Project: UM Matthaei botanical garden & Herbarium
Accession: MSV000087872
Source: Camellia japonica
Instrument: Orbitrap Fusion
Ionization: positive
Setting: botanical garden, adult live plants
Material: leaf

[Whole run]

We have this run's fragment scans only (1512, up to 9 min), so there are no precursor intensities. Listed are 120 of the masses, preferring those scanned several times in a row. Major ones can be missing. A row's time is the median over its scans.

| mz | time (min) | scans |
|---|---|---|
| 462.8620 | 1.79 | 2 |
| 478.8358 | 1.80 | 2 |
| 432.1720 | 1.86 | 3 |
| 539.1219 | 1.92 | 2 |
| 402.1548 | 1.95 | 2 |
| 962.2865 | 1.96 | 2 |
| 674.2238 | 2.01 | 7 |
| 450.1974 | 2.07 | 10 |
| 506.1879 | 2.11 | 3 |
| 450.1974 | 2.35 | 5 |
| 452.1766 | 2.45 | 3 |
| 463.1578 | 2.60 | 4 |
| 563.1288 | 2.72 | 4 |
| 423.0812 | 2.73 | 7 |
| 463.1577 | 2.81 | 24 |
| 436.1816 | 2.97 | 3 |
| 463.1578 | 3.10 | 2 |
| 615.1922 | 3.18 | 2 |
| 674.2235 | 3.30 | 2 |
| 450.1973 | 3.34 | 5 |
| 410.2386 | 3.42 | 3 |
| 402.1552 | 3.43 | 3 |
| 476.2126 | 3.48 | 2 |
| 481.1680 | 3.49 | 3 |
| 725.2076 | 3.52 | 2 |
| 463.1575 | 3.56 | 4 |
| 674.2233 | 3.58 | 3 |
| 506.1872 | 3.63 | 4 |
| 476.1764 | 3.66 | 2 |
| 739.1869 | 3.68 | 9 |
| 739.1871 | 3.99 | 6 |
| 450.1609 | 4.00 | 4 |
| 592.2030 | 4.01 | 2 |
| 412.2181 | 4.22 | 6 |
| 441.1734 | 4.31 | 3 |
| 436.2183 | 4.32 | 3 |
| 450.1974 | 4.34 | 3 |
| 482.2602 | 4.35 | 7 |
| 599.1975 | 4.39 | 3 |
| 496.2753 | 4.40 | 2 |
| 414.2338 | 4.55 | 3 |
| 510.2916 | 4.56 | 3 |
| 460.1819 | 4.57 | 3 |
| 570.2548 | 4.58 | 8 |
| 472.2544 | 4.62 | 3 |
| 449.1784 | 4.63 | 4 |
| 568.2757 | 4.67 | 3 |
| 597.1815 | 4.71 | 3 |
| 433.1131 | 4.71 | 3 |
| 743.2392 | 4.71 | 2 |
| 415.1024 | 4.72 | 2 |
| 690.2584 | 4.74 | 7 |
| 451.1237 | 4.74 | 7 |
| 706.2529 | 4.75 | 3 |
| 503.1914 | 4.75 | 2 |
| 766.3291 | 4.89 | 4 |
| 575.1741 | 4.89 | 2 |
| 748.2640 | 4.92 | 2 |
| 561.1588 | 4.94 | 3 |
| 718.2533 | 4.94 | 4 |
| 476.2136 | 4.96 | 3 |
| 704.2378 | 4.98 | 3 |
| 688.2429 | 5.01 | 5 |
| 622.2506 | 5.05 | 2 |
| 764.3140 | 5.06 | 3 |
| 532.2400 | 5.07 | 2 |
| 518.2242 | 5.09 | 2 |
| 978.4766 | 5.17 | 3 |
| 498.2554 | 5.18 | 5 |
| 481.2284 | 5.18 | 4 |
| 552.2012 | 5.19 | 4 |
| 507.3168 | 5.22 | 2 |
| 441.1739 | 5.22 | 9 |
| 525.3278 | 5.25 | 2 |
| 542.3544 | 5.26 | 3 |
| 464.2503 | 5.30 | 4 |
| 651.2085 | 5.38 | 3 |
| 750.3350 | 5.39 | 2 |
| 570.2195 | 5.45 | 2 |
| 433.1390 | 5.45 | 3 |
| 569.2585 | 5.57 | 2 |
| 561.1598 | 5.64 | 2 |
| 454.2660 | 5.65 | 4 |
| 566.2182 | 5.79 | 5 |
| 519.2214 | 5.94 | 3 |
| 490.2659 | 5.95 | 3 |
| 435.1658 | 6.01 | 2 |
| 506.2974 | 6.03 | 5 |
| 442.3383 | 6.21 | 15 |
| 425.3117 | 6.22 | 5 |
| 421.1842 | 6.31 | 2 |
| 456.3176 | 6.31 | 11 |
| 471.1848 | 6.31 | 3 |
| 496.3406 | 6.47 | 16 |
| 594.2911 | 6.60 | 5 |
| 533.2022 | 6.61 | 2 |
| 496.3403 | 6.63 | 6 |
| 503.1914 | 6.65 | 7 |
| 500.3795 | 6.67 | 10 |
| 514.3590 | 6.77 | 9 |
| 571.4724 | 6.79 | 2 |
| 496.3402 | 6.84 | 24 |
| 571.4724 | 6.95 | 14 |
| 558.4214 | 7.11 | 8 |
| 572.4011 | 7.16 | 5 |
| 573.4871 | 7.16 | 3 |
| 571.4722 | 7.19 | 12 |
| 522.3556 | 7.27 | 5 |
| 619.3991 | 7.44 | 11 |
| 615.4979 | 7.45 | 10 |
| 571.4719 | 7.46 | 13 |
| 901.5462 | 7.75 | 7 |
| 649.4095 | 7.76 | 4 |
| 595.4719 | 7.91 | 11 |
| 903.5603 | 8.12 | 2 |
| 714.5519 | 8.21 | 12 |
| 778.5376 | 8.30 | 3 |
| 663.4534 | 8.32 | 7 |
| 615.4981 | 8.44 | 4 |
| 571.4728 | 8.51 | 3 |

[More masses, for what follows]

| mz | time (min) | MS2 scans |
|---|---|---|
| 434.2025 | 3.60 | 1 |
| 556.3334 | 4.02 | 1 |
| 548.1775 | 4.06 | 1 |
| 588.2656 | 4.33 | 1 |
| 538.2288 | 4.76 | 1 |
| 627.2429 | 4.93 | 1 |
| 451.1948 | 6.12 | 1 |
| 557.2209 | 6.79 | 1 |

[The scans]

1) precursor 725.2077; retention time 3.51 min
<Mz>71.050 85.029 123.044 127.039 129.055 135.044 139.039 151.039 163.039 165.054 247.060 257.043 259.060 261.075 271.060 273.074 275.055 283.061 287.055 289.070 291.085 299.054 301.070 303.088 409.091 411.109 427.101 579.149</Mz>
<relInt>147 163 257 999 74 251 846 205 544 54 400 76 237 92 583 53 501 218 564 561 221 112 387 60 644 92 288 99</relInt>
Tentatively CC1OC(OC2Cc3c(O)cc(O)c(C4c5c(O)cc(O)cc5OC(c5ccc(O)c(O)c5)C4O)c3OC2c2ccc(O)c(O)c2)C(O)C(O)C1O or a related isomer (C36H36O16, [M+H]+). Estimated probability 0.50. Likely class: Flavonoids.
Peak assignments:
71.050: C4H7O+
85.029: C4H5O2+
123.044: C7H7O2+
127.039: C6H7O3+
129.055: C6H9O3+
135.044: C8H7O2+
139.039: C7H7O3+
151.039: C8H7O3+
163.039: C9H7O3+
165.054: C9H9O3+
247.060: C13H11O5+
259.060: C14H11O5+
261.075: C14H13O5+
271.060: C15H11O5+
275.055: C14H11O6+
283.061: C16H11O5+
287.055: C15H11O6+
289.070: C15H13O6+
299.054: C16H11O6+
301.070: C16H13O6+
409.091: C22H17O8+
411.109: C22H19O8+
427.101: C22H19O9+
579.149: C30H27O12+

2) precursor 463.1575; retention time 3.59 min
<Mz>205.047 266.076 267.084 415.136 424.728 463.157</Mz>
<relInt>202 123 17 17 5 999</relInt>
[M+Na]+ of C21H28O10; best candidate, uncertain: COc1cc(C(O)C(CO)Oc2c(OC)cc(C(O)C(O)CO)cc2OC)ccc1O. Estimated probability 0.61.
Peak assignments:
205.047: C9H10NaO4+
266.076: C11H15NaO6+•
267.084: C11H16NaO6+
415.136: C20H24NaO8+ (CH4O2 lost)
463.157: precursor
Structure candidates for C21H28O10 [M+Na]+, most likely first:
COc1cc(C(O)C(CO)Oc2c(OC)cc(C(O)C(O)CO)cc2OC)ccc1O 0.61
none of these 0.39

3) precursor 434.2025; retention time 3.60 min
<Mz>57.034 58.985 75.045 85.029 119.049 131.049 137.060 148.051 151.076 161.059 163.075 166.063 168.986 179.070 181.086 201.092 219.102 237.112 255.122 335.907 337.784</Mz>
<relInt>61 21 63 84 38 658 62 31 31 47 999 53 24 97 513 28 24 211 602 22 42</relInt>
Tentatively COc1cc(C=CCO)ccc1OC(CO)COC1OC(CO)C(O)C(O)C1O or a related isomer (C19H28O10, [M+NH4]+). Estimated probability 0.52.
Peak assignments:
57.034: C3H5O+
75.045: C3H7O2+
85.029: C4H5O2+
131.049: C9H7O+
137.060: C8H9O2+
161.059: C10H9O2+
163.075: C10H11O2+
179.070: C10H11O3+
181.086: C10H13O3+
237.112: C13H17O4+
255.122: C13H19O5+
Structure candidates for C19H28O10 [M+NH4]+, most likely first:
COc1cc(C=CCO)ccc1OC(CO)COC1OC(CO)C(O)C(O)C1O 0.28
COc1cc(C=CCOC(CO)COC2OC(CO)C(O)C(O)C2O)ccc1O 0.13
none of these 0.59

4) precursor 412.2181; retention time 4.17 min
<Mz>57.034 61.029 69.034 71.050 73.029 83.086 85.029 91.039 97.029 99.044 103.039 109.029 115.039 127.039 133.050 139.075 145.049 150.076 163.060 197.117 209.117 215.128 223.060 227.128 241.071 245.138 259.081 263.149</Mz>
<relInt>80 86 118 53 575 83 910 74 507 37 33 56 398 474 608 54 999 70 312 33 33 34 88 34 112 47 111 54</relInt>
Level 2: 3-Hexenylvicianoside | C17H30O10 | [M+NH4]+ | CCC=CCCOC1OC(COC2OCC(O)C(O)C2O)C(O)C(O)C1O No standard was run, so an isomer is possible. Compound class: Lipids and lipid-like molecules / Fatty Acyls.
Peak assignments:
57.034: C3H5O+
61.029: C2H5O2+
69.034: C4H5O+
71.050: C4H7O+
73.029: C3H5O2+
83.086: C6H11+
85.029: C4H5O2+
91.039: C3H7O3+
97.029: C5H5O2+
99.044: C5H7O2+
103.039: C4H7O3+
109.029: C6H5O2+
115.039: C5H7O3+
127.039: C6H7O3+
133.050: C5H9O4+
139.075: C8H11O2+
145.049: C6H9O4+
150.076: C5H12NO4+
163.060: C6H11O5+
197.117: C11H17O3+
209.117: C12H17O3+
215.128: C11H19O4+
223.060: C11H11O5+
245.138: C12H21O5+
263.149: C12H23O6+

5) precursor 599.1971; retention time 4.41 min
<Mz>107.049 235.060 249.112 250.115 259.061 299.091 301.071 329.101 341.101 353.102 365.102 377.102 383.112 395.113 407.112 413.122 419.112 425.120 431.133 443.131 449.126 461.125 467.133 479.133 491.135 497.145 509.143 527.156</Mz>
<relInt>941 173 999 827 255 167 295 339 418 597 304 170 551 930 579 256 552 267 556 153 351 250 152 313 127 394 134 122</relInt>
[M+H]+ of C27H34O15; probably Phloretin + C-Hex, C-Hex, O=C(CCc1ccc(O)cc1)c1c(O)c(C2OC(CO)C(O)C(O)C2O)c(O)c(C2OC(CO)C(O)C(O)C2O)c1O or a near isomer. Estimated probability 0.84. Likely class: Linear 1,3-diarylpropanoids.
Peak assignments:
107.049: C7H7O+
235.060: C12H11O5+
249.112: C14H17O4+
259.061: C14H11O5+
299.091: C17H15O5+
301.071: C16H13O6+
329.101: C18H17O6+
341.101: C19H17O6+
419.112: C24H19O7+
431.133: C22H23O9+
467.133: C25H23O9+
479.133: C26H23O9+
497.145: C26H25O10+
509.143: C27H25O10+
527.156: C27H27O11+
Structure candidates for C27H34O15 [M+H]+, most likely first:
Phloretin + C-Hex, C-Hex, O=C(CCc1ccc(O)cc1)c1c(O)c(C2OC(CO)C(O)C(O)C2O)c(O)c(C2OC(CO)C(O)C(O)C2O)c1O 0.41
none of these 0.59

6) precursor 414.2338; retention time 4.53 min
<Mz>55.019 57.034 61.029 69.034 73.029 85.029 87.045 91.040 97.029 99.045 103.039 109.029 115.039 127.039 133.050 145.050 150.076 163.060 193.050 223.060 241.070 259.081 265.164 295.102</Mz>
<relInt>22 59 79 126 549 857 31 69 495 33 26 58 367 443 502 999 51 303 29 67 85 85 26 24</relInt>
Tentatively hexyl 6-O-pentopyranosylhexopyranoside, CCCCCCOC1OC(COC2OCC(O)C(O)C2O)C(O)C(O)C1O or a related isomer (C17H32O10, [M+NH4]+). Estimated probability 0.53. Likely class: Fatty Acyls.
Peak assignments:
57.034: C3H5O+
61.029: C2H5O2+
69.034: C4H5O+
73.029: C3H5O2+
85.029: C4H5O2+
91.040: C3H7O3+
97.029: C5H5O2+
109.029: C6H5O2+
115.039: C5H7O3+
127.039: C6H7O3+
133.050: C5H9O4+
145.050: C6H9O4+
150.076: C5H12NO4+
163.060: C6H11O5+
223.060: C11H11O5+
Structure candidates for C17H32O10 [M+NH4]+, most likely first:
hexyl 6-O-pentopyranosylhexopyranoside, CCCCCCOC1OC(COC2OCC(O)C(O)C2O)C(O)C(O)C1O 0.42
1-Hexanol arabinosylglucoside, CCCCCCOC1OC(COC2OC(CO)C(O)C2O)C(O)C(O)C1O 0.09
none of these 0.49

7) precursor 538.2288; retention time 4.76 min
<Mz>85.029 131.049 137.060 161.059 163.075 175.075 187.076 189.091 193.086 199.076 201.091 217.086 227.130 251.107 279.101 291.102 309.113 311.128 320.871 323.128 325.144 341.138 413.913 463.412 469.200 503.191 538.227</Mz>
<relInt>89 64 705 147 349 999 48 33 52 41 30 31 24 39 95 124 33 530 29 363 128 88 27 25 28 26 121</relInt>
Tentatively COc1cc(C2Oc3c(OC)cc(C=CCO)cc3C2COC2OC(CO)C(O)C(O)C2O)ccc1O or a related isomer (C26H32O11, [M+NH4]+). Estimated probability 0.52. Likely class: 2-arylbenzofuran flavonoids.
Peak assignments:
85.029: C4H5O2+
131.049: C9H7O+
137.060: C8H9O2+
161.059: C10H9O2+
163.075: C10H11O2+
175.075: C11H11O2+
187.076: C12H11O2+
193.086: C11H13O3+
199.076: C13H11O2+
279.101: C18H15O3+
291.102: C19H15O3+
311.128: C19H19O4+
325.144: C20H21O4+
341.138: C20H21O5+
538.227: precursor

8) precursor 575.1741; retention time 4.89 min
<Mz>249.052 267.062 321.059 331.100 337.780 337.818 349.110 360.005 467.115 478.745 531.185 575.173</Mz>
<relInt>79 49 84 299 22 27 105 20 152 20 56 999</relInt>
benzyl 2-neohesperidosyloxy-6-hydroxybenzoate, CC1OC(OC2C(Oc3cccc(O)c3C(=O)OCc3ccccc3)OC(CO)C(O)C2O)C(O)C(O)C1O or a close isomer (C26H32O13, [M+Na]+). Estimated probability 0.93. Likely class: Organooxygen compounds.
Peak assignments:
249.052: C14H10NaO3+
267.062: C14H12NaO4+
321.059: C13H14NaO8+
331.100: C12H20NaO9+
349.110: C12H22NaO10+
467.115: C19H24NaO12+
531.185: C25H32NaO11+ (CO2 lost)
575.173: precursor
Structure candidates for C26H32O13 [M+Na]+, most likely first:
benzyl 2-neohesperidosyloxy-6-hydroxybenzoate, CC1OC(OC2C(Oc3cccc(O)c3C(=O)OCc3ccccc3)OC(CO)C(O)C2O)C(O)C(O)C1O 0.50
CC1OC(OC2C(O)C(CO)OC(Oc3cccc(O)c3C(=O)OCc3ccccc3)C2O)C(O)C(O)C1O 0.03
none of these 0.47

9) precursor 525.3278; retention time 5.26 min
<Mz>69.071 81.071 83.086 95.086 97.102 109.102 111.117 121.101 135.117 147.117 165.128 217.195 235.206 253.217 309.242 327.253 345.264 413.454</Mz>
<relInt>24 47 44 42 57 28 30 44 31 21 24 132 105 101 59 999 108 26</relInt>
A weak lead: MGMG 16:0;O2, C25H48O11, [M+H]+. Estimated probability 0.74.
Peak assignments:
81.071: C6H9+
83.086: C6H11+
95.086: C7H11+
97.102: C7H13+
121.101: C9H13+
217.195: C16H25+
235.206: C16H27O+
253.217: C16H29O2+
327.253: C19H35O4+
345.264: C19H37O5+

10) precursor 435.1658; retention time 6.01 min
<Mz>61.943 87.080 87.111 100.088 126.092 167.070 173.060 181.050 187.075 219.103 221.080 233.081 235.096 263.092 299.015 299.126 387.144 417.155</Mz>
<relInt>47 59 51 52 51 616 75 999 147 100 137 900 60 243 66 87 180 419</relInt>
Tentatively Ciwujiatone, COc1cc(C(=O)C2COC(c3cc(OC)c(O)c(OC)c3)C2CO)cc(OC)c1O or a related isomer (C22H26O9, [M+H]+). Estimated probability 0.52. Likely class: Furanoid lignans.
Peak assignments:
87.080: C5H11O+
167.070: C9H11O3+
173.060: C11H9O2+
181.050: C9H9O4+
187.075: C12H11O2+
219.103: C13H15O3+
221.080: C12H13O4+
233.081: C13H13O4+
235.096: C13H15O4+
263.092: C14H15O5+
387.144: C21H23O7+ (CH4O2 lost)
417.155: C22H25O8+ (H2O lost)
Structure candidates for C22H26O9 [M+H]+, most likely first:
Ciwujiatone, COc1cc(C(=O)C2COC(c3cc(OC)c(O)c(OC)c3)C2CO)cc(OC)c1O 0.37
none of these 0.63

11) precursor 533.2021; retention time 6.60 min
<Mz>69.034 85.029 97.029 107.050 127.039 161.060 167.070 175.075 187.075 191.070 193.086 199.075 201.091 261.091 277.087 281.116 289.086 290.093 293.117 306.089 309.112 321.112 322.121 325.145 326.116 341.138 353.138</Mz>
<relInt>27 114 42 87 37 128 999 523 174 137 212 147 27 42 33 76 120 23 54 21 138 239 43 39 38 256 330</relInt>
Tentatively COc1cc(C2Oc3c(OC)cc(C=CCO)cc3C2COC2OC(CO)C(O)C(O)C2O)cc(OC)c1O or a related isomer (C27H34O12, [M+H-H2O]+). Estimated probability 0.52. Likely class: 2-arylbenzofuran flavonoids.
Peak assignments:
85.029: C4H5O2+
97.029: C5H5O2+
107.050: C7H7O+
161.060: C10H9O2+
167.070: C9H11O3+
175.075: C11H11O2+
187.075: C12H11O2+
191.070: C11H11O3+
193.086: C11H13O3+
199.075: C13H11O2+
261.091: C18H13O2+
281.116: C18H17O3+
289.086: C19H13O3+
293.117: C19H17O3+
309.112: C19H17O4+
321.112: C20H17O4+
341.138: C20H21O5+
353.138: C21H21O5+

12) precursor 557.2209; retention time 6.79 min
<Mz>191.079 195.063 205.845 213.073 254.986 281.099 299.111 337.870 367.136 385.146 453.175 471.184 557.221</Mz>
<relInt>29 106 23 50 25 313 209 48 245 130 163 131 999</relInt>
Likely CC(O)CC(=O)OC(C)CC(=O)OC(C)CC(=O)OC(C)CC(=O)OC(C)CC(=O)OC(C)CC(=O)O (C24H38O13, [M+Na]+). Estimated probability 0.79. Likely class: Carboxylic acids and derivatives.
Peak assignments:
195.063: C8H12NaO4+
213.073: C8H14NaO5+
281.099: C12H18NaO6+
299.111: C12H20NaO7+
367.136: C16H24NaO8+
385.146: C16H26NaO9+
471.184: C20H32NaO11+ (C4H6O2 lost)
557.221: precursor
Structure candidates for C24H38O13 [M+Na]+, most likely first:
CC(O)CC(=O)OC(C)CC(=O)OC(C)CC(=O)OC(C)CC(=O)OC(C)CC(=O)OC(C)CC(=O)O 0.79
none of these 0.21

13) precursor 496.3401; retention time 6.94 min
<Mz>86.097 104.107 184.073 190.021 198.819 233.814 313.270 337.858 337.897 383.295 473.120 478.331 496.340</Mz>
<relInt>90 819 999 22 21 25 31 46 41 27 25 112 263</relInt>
LPC 16:0, C24H50NO7P, [M+H]+; lysophosphatidylcholine by its class-specific fragments.
Peak assignments:
86.097: C5H12N+
104.107: C5H14NO+
184.073: C5H15NO4P+
478.331: C24H49NO6P+ (H2O lost)
496.340: precursor

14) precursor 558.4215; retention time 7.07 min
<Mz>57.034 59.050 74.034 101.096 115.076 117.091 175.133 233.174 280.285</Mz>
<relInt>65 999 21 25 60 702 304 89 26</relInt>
C27H56O10, seen as [M+NH4]+; assigned to PPG (9), CC(O)COC(C)COC(C)COC(C)COC(C)COC(C)COC(C)COC(C)COC(C)CO. Estimated probability 0.97. Likely class: Organooxygen compounds.
Peak assignments:
57.034: C3H5O+
59.050: C3H7O+
115.076: C6H11O2+
117.091: C6H13O2+
175.133: C9H19O3+
233.174: C12H25O4+
Structure candidates for C27H56O10 [M+NH4]+, most likely first:
PPG (9), CC(O)COC(C)COC(C)COC(C)COC(C)COC(C)COC(C)COC(C)COC(C)CO 0.97
none of these 0.03

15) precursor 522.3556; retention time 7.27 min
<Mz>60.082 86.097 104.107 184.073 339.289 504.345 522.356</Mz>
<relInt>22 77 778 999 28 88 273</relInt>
Level 3: LPC 18:1 | C26H52NO7P | [M+H]+.
Peak assignments:
86.097: C5H12N+
104.107: C5H14NO+
184.073: C5H15NO4P+
504.345: C26H51NO6P+ (H2O lost)
522.356: precursor

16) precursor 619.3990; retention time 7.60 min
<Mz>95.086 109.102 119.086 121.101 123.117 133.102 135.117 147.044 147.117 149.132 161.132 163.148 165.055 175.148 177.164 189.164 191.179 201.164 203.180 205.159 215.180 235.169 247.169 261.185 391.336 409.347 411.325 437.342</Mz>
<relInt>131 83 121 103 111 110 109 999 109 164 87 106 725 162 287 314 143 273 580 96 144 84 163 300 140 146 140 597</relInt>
Tentatively 3-O-cis-Coumaroylmaslinic acid, CC1(C)CCC2(C(=O)O)CCC3(C)C(=CCC4C5(C)CC(O)C(OC(=O)C=Cc6ccc(O)cc6)C(C)(C)C5CCC43C)C2C1 or a related isomer (C39H54O6, [M+H]+). Estimated probability 0.52. Likely class: Prenol lipids.
Peak assignments:
95.086: C7H11+
109.102: C8H13+
119.086: C9H11+
121.101: C9H13+
123.117: C9H15+
133.102: C10H13+
135.117: C10H15+
147.044: C9H7O2+
147.117: C11H15+
149.132: C11H17+
161.132: C12H17+
163.148: C12H19+
165.055: C9H9O3+
175.148: C13H19+
177.164: C13H21+
189.164: C14H21+
191.179: C14H23+
201.164: C15H21+
203.180: C15H23+
205.159: C14H21O+
215.180: C16H23+
235.169: C15H23O2+
247.169: C16H23O2+
261.185: C17H25O2+
391.336: C29H43+
409.347: C29H45O+
411.325: C28H43O2+
437.342: C30H45O2+
Structure candidates for C39H54O6 [M+H]+, most likely first:
3-O-cis-Coumaroylmaslinic acid, CC1(C)CCC2(C(=O)O)CCC3(C)C(=CCC4C5(C)CC(O)C(OC(=O)C=Cc6ccc(O)cc6)C(C)(C)C5CCC43C)C2C1 0.17
CC1CCC2(C(=O)O)CCC3(C)C(=CCC4C5(C)CC(O)C(OC(=O)C=Cc6ccc(O)cc6)C(C)(C)C5CCC43C)C2C1C 0.09
none of these 0.74

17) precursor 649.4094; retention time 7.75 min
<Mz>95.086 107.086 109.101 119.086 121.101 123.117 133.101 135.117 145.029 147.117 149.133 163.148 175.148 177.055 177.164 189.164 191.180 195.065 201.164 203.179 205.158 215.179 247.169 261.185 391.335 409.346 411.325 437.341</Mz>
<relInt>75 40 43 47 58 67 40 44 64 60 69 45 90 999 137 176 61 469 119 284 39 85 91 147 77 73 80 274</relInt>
Tentatively Eucalyptolic acid, COc1cc(C=CC(=O)OC2C(O)CC3(C)C(CCC4(C)C3CC=C3C5CC(C)(C)CCC5(C(=O)O)CCC34C)C2(C)C)ccc1O or a related isomer (C40H56O7, [M+H]+). Estimated probability 0.52. Likely class: Prenol lipids.
Peak assignments:
95.086: C7H11+
109.101: C8H13+
119.086: C9H11+
121.101: C9H13+
123.117: C9H15+
133.101: C10H13+
135.117: C10H15+
145.029: C9H5O2+
147.117: C11H15+
149.133: C11H17+
163.148: C12H19+
175.148: C13H19+
177.055: C10H9O3+
177.164: C13H21+
189.164: C14H21+
191.180: C14H23+
195.065: C10H11O4+
201.164: C15H21+
203.179: C15H23+
215.179: C16H23+
247.169: C16H23O2+
261.185: C17H25O2+
391.335: C29H43+
409.346: C29H45O+
411.325: C28H43O2+
437.341: C30H45O2+

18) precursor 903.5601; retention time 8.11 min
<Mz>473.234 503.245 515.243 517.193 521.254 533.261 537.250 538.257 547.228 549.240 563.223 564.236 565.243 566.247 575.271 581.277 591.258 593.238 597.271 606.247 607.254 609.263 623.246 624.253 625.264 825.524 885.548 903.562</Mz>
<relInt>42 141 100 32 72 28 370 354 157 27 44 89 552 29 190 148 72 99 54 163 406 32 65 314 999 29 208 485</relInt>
Tentatively C=Cc1c(C)c2cc3nc(c4c5nc(cc6[nH]c(cc1[nH]2)c(C)c6CC)C(C)=C5C(=O)OC4(O)C(=O)OC)C(CCC(=O)OCC=C(C)CCCC(C)CCCC(C)CCCC(C)C)C3C or a related isomer (C55H74N4O7, [M+H]+). Estimated probability 0.61. Likely class: Tetrapyrroles and derivatives.
Peak assignments:
537.250: C32H33N4O4+
565.243: C33H33N4O5+
581.277: C34H37N4O5+
593.238: C34H33N4O6+
597.271: C34H37N4O6+
607.254: C35H35N4O6+
625.264: C35H37N4O7+
903.562: precursor

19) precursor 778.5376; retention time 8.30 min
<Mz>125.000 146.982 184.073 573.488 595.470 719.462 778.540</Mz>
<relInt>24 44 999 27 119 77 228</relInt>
Lipid PC 36:6 (C44H76NO8P, [M+H]+); chains and positions are not fixed. Estimated probability 0.98.
Peak assignments:
184.073: C5H15NO4P+
595.470: C32H68O7P+
778.540: precursor

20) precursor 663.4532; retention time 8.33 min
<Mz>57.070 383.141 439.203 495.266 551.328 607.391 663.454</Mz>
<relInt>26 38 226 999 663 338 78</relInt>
C42H63O4P, seen as [M+H]+. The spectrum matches Tris(2,4-di-tert-butylphenyl)phosphate, CC(C)(C)c1ccc(OP(=O)(Oc2ccc(C(C)(C)C)cc2C(C)(C)C)Oc2ccc(C(C)(C)C)cc2C(C)(C)C)c(C(C)(C)C)c1 (MSI level 2). (Organic acids and derivatives / Organic phosphoric acids and derivatives).
Peak assignments:
383.141: C22H24O4P+
439.203: C26H32O4P+
495.266: C30H40O4P+
551.328: C34H48O4P+
607.391: C38H56O4P+ (C4H8 lost)
663.454: precursor

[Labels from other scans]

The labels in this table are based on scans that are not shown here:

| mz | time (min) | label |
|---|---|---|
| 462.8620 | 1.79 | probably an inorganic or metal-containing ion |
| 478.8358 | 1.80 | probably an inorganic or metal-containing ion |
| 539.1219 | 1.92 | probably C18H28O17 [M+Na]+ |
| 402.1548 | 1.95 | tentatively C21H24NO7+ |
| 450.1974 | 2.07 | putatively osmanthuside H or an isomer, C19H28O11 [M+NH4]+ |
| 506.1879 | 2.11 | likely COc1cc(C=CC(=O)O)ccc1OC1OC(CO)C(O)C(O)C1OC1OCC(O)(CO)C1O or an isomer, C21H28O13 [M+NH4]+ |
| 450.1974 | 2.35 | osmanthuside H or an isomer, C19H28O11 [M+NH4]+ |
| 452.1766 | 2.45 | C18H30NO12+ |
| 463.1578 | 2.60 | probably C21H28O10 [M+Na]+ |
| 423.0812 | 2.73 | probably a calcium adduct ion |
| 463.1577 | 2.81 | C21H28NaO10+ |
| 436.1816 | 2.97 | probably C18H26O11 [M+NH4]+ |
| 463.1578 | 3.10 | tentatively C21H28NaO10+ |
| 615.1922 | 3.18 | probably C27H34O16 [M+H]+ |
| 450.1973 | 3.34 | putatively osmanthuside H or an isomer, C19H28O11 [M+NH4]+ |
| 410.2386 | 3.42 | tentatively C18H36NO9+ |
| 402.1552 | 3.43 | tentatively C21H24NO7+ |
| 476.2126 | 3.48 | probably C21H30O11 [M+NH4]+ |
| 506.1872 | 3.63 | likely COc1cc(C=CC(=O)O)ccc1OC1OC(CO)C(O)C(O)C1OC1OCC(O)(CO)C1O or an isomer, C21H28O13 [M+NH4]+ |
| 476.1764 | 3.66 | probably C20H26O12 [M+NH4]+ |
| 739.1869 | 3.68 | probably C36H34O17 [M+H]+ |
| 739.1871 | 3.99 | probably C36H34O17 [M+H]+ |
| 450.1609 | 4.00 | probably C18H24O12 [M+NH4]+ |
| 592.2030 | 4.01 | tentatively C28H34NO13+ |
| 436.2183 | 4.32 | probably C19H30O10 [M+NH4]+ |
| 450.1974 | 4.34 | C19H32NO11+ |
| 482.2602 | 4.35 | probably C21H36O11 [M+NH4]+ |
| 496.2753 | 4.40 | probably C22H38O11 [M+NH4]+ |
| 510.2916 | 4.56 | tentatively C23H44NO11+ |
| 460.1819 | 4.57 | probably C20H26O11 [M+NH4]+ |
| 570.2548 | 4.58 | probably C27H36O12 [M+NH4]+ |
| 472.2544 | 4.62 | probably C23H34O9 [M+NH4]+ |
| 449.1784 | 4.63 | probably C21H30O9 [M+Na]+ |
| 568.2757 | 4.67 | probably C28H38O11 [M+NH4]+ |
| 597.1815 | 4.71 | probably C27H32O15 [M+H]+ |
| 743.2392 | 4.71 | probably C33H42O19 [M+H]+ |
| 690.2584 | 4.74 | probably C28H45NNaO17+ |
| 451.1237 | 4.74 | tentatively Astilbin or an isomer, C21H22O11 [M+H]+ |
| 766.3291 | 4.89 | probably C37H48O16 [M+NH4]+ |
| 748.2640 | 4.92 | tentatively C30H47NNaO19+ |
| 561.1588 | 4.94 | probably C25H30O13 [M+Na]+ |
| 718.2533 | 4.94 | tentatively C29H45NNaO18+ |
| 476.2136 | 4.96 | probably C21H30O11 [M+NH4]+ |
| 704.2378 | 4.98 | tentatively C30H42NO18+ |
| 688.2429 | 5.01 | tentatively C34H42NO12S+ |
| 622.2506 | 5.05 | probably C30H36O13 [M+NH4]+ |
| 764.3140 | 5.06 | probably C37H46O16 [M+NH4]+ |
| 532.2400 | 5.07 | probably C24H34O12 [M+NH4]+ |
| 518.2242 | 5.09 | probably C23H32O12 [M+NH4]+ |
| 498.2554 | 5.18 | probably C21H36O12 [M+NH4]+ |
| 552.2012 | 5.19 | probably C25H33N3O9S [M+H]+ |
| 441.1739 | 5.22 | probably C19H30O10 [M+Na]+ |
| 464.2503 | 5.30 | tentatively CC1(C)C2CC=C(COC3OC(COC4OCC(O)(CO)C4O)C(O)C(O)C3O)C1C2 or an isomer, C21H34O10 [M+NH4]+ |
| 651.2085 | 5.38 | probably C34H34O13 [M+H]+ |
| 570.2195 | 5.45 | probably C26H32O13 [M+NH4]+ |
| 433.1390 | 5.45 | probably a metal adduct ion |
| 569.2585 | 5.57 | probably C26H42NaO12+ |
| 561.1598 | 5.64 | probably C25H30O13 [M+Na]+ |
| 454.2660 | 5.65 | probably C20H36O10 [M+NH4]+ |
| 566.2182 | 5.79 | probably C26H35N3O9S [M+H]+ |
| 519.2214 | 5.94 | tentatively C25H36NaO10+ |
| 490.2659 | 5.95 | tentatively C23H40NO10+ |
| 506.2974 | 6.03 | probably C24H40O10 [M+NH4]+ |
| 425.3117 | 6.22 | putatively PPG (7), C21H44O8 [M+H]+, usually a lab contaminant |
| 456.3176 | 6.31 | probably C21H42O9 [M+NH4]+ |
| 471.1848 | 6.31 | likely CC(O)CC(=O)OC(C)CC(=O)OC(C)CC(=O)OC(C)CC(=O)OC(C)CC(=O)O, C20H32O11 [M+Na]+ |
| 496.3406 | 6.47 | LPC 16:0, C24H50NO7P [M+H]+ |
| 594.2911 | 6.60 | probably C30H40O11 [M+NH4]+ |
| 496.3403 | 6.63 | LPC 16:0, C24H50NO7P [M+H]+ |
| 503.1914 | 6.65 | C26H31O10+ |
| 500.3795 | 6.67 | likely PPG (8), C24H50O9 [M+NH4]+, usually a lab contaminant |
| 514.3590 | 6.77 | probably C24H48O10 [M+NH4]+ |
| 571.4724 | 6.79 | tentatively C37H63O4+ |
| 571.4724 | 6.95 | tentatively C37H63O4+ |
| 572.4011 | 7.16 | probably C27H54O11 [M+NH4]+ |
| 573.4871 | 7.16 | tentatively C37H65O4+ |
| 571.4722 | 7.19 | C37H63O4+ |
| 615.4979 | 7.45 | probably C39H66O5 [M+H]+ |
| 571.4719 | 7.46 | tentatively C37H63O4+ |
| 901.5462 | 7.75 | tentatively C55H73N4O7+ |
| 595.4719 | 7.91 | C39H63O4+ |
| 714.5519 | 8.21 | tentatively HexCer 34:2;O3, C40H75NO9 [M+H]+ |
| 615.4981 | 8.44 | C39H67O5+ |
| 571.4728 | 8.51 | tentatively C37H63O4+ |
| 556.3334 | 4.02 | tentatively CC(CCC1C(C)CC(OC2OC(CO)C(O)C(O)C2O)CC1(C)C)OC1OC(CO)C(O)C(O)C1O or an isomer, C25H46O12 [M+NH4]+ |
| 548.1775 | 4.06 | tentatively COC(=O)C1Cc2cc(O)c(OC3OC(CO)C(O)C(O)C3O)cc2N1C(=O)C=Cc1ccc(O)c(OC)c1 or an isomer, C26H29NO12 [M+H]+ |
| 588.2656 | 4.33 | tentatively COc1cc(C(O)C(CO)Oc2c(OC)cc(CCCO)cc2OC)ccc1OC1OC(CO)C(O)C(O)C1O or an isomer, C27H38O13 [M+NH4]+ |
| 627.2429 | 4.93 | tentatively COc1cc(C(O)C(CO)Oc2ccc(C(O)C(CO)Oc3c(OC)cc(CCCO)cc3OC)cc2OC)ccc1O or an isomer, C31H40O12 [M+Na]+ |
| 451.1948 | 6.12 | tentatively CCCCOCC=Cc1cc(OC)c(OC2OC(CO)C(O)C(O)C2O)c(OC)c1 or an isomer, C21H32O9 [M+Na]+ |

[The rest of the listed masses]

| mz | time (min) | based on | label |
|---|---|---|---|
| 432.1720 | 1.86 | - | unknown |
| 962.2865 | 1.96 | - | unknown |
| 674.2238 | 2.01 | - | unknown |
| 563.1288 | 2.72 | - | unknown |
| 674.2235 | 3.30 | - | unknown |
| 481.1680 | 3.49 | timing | probably [M+Na]+ of the molecule that gives 476.2126 (C21H30O11) |
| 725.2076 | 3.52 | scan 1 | tentatively CC1OC(OC2Cc3c(O)cc(O)c(C4c5c(O)cc(O)cc5OC(c5ccc(O)c(O)c5)C4O)c3OC2c2ccc(O)c(O)c2)C(O)C(O)C1O or an isomer, C36H36O16 [M+H]+ |
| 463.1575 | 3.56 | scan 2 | tentatively COc1cc(C(O)C(CO)Oc2c(OC)cc(C(O)C(O)CO)cc2OC)ccc1O, C21H28O10 [M+Na]+ |
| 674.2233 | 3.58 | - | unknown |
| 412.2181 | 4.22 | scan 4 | putatively 3-Hexenylvicianoside or an isomer, C17H30O10 [M+NH4]+ |
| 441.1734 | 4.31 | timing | probably [M+Na]+ of the molecule that gives 436.2183 (C19H30O10) |
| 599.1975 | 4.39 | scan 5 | likely Phloretin + C-Hex, C-Hex or an isomer, C27H34O15 [M+H]+ |
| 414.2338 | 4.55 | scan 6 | tentatively hexyl 6-O-pentopyranosylhexopyranoside or an isomer, C17H32O10 [M+NH4]+ |
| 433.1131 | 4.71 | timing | probably [M+H-H2O]+ of the molecule that gives 451.1237 (tentatively Astilbin or an isomer) |
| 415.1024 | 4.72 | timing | probably [M+H-2H2O]+ of the molecule that gives 451.1237 (tentatively Astilbin or an isomer) |
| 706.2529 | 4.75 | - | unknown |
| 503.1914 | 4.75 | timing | probably [M+H-H2O]+ of the molecule that gives 538.2288 (C26H32O11) |
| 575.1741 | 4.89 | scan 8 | benzyl 2-neohesperidosyloxy-6-hydroxybenzoate or an isomer, C26H32O13 [M+Na]+ |
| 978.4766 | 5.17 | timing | probably [2M+NH4]+ of the molecule that gives 498.2554 (C21H36O12) |
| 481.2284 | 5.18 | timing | probably [M+H]+ of the molecule that gives 498.2554 (C21H36O12) |
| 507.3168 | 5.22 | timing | probably [M+H-H2O]+ of the molecule that gives 525.3278 (tentatively MGMG 16:0;O2) |
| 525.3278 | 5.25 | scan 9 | tentatively MGMG 16:0;O2, C25H48O11 [M+H]+ |
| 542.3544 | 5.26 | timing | probably [M+NH4]+ of the molecule that gives 525.3278 (tentatively MGMG 16:0;O2) |
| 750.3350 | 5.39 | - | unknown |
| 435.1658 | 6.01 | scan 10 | tentatively Ciwujiatone or an isomer, C22H26O9 [M+H]+ |
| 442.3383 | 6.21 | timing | probably [M+NH4]+ of the molecule that gives 425.3117 (putatively PPG (7)), usually a lab contaminant |
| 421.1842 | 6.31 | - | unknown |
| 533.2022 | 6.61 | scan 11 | tentatively COc1cc(C2Oc3c(OC)cc(C=CCO)cc3C2COC2OC(CO)C(O)C(O)C2O)cc(OC)c1O or an isomer, C27H34O12 [M+H-H2O]+ |
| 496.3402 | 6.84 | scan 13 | LPC 16:0, C24H50NO7P [M+H]+ |
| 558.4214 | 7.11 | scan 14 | PPG (9), C27H56O10 [M+NH4]+, usually a lab contaminant |
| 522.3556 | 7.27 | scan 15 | LPC 18:1, C26H52NO7P [M+H]+ |
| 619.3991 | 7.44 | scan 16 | tentatively 3-O-cis-Coumaroylmaslinic acid or an isomer, C39H54O6 [M+H]+ |
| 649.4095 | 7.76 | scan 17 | tentatively Eucalyptolic acid or an isomer, C40H56O7 [M+H]+ |
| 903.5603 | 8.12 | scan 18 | tentatively C=Cc1c(C)c2cc3nc(c4c5nc(cc6[nH]c(cc1[nH]2)c(C)c6CC)C(C)=C5C(=O)OC4(O)C(=O)OC)C(CCC(=O)OCC=C(C)CCCC(C)CCCC(C)CCCC(C)C)C3C or an isomer, C55H74N4O7 [M+H]+ |
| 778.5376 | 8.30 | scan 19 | PC 36:6, C44H76NO8P [M+H]+ |
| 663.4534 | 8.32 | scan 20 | putatively Tris(2,4-di-tert-butylphenyl)phosphate, C42H63O4P [M+H]+, usually a lab contaminant |
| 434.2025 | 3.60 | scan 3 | tentatively COc1cc(C=CCO)ccc1OC(CO)COC1OC(CO)C(O)C(O)C1O or an isomer, C19H28O10 [M+NH4]+ |
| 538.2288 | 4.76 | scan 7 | tentatively COc1cc(C2Oc3c(OC)cc(C=CCO)cc3C2COC2OC(CO)C(O)C(O)C2O)ccc1O or an isomer, C26H32O11 [M+NH4]+ |
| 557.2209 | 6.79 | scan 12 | likely CC(O)CC(=O)OC(C)CC(=O)OC(C)CC(=O)OC(C)CC(=O)OC(C)CC(=O)OC(C)CC(=O)O, C24H38O13 [M+Na]+, usually a lab contaminant |

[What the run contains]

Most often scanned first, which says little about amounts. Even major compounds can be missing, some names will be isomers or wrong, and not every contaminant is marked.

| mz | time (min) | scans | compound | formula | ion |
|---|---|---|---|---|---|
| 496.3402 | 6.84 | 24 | LPC 16:0 | C24H50NO7P | [M+H]+ |
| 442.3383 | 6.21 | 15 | putatively PPG (7), usually a lab contaminant | C21H44O8 | probably [M+NH4]+ |
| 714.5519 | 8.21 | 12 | tentatively HexCer 34:2;O3 | C40H75NO9 | [M+H]+ |
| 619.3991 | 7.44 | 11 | tentatively 3-O-cis-Coumaroylmaslinic acid or an isomer | C39H54O6 | [M+H]+ |
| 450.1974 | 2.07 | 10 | putatively osmanthuside H or an isomer | C19H28O11 | [M+NH4]+ |
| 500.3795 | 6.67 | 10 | likely PPG (8), usually a lab contaminant | C24H50O9 | [M+NH4]+ |
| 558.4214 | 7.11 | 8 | PPG (9), usually a lab contaminant | C27H56O10 | [M+NH4]+ |
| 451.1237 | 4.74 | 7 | tentatively Astilbin or an isomer | C21H22O11 | [M+H]+ |
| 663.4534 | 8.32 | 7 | putatively Tris(2,4-di-tert-butylphenyl)phosphate, usually a lab contaminant | C42H63O4P | [M+H]+ |
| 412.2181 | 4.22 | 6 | putatively 3-Hexenylvicianoside or an isomer | C17H30O10 | [M+NH4]+ |
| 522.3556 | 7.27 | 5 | LPC 18:1 | C26H52NO7P | [M+H]+ |
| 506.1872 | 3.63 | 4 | likely COc1cc(C=CC(=O)O)ccc1OC1OC(CO)C(O)C(O)C1OC1OCC(O)(CO)C1O or an isomer | C21H28O13 | [M+NH4]+ |
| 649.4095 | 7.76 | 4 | tentatively Eucalyptolic acid or an isomer | C40H56O7 | [M+H]+ |
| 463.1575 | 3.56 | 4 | tentatively COc1cc(C(O)C(CO)Oc2c(OC)cc(C(O)C(O)CO)cc2OC)ccc1O | C21H28O10 | [M+Na]+ |
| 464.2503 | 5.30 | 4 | tentatively CC1(C)C2CC=C(COC3OC(COC4OCC(O)(CO)C4O)C(O)C(O)C3O)C1C2 or an isomer | C21H34O10 | [M+NH4]+ |
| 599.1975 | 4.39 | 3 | likely Phloretin + C-Hex, C-Hex or an isomer | C27H34O15 | [M+H]+ |
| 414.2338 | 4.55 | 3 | tentatively hexyl 6-O-pentopyranosylhexopyranoside or an isomer | C17H32O10 | [M+NH4]+ |
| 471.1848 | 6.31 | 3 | likely CC(O)CC(=O)OC(C)CC(=O)OC(C)CC(=O)OC(C)CC(=O)OC(C)CC(=O)O | C20H32O11 | [M+Na]+ |
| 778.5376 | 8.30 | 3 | PC 36:6 | C44H76NO8P | [M+H]+ |
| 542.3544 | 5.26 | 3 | tentatively MGMG 16:0;O2 | C25H48O11 | probably [M+NH4]+ |
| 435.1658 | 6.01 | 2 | tentatively Ciwujiatone or an isomer | C22H26O9 | [M+H]+ |
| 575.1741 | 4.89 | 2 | benzyl 2-neohesperidosyloxy-6-hydroxybenzoate or an isomer | C26H32O13 | [M+Na]+ |
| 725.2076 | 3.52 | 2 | tentatively CC1OC(OC2Cc3c(O)cc(O)c(C4c5c(O)cc(O)cc5OC(c5ccc(O)c(O)c5)C4O)c3OC2c2ccc(O)c(O)c2)C(O)C(O)C1O or an isomer | C36H36O16 | [M+H]+ |
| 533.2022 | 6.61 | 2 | tentatively COc1cc(C2Oc3c(OC)cc(C=CCO)cc3C2COC2OC(CO)C(O)C(O)C2O)cc(OC)c1O or an isomer | C27H34O12 | [M+H-H2O]+ |
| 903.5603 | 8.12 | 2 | tentatively C=Cc1c(C)c2cc3nc(c4c5nc(cc6[nH]c(cc1[nH]2)c(C)c6CC)C(C)=C5C(=O)OC4(O)C(=O)OC)C(CCC(=O)OCC=C(C)CCCC(C)CCCC(C)CCCC(C)C)C3C or an isomer | C55H74N4O7 | [M+H]+ |
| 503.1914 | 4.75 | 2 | tentatively COc1cc(C2Oc3c(OC)cc(C=CCO)cc3C2COC2OC(CO)C(O)C(O)C2O)ccc1O or an isomer | C26H32O11 | probably [M+H-H2O]+ |
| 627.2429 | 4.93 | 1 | tentatively COc1cc(C(O)C(CO)Oc2ccc(C(O)C(CO)Oc3c(OC)cc(CCCO)cc3OC)cc2OC)ccc1O or an isomer | C31H40O12 | [M+Na]+ |
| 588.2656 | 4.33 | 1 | tentatively COc1cc(C(O)C(CO)Oc2c(OC)cc(CCCO)cc2OC)ccc1OC1OC(CO)C(O)C(O)C1O or an isomer | C27H38O13 | [M+NH4]+ |
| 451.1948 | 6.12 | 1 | tentatively CCCCOCC=Cc1cc(OC)c(OC2OC(CO)C(O)C(O)C2O)c(OC)c1 or an isomer | C21H32O9 | [M+Na]+ |
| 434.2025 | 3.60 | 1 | tentatively COc1cc(C=CCO)ccc1OC(CO)COC1OC(CO)C(O)C(O)C1O or an isomer | C19H28O10 | [M+NH4]+ |
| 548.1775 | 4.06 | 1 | tentatively COC(=O)C1Cc2cc(O)c(OC3OC(CO)C(O)C(O)C3O)cc2N1C(=O)C=Cc1ccc(O)c(OC)c1 or an isomer | C26H29NO12 | [M+H]+ |
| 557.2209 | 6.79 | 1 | likely CC(O)CC(=O)OC(C)CC(=O)OC(C)CC(=O)OC(C)CC(=O)OC(C)CC(=O)OC(C)CC(=O)O, usually a lab contaminant | C24H38O13 | [M+Na]+ |
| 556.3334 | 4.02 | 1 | tentatively CC(CCC1C(C)CC(OC2OC(CO)C(O)C(O)C2O)CC1(C)C)OC1OC(CO)C(O)C(O)C1O or an isomer | C25H46O12 | [M+NH4]+ |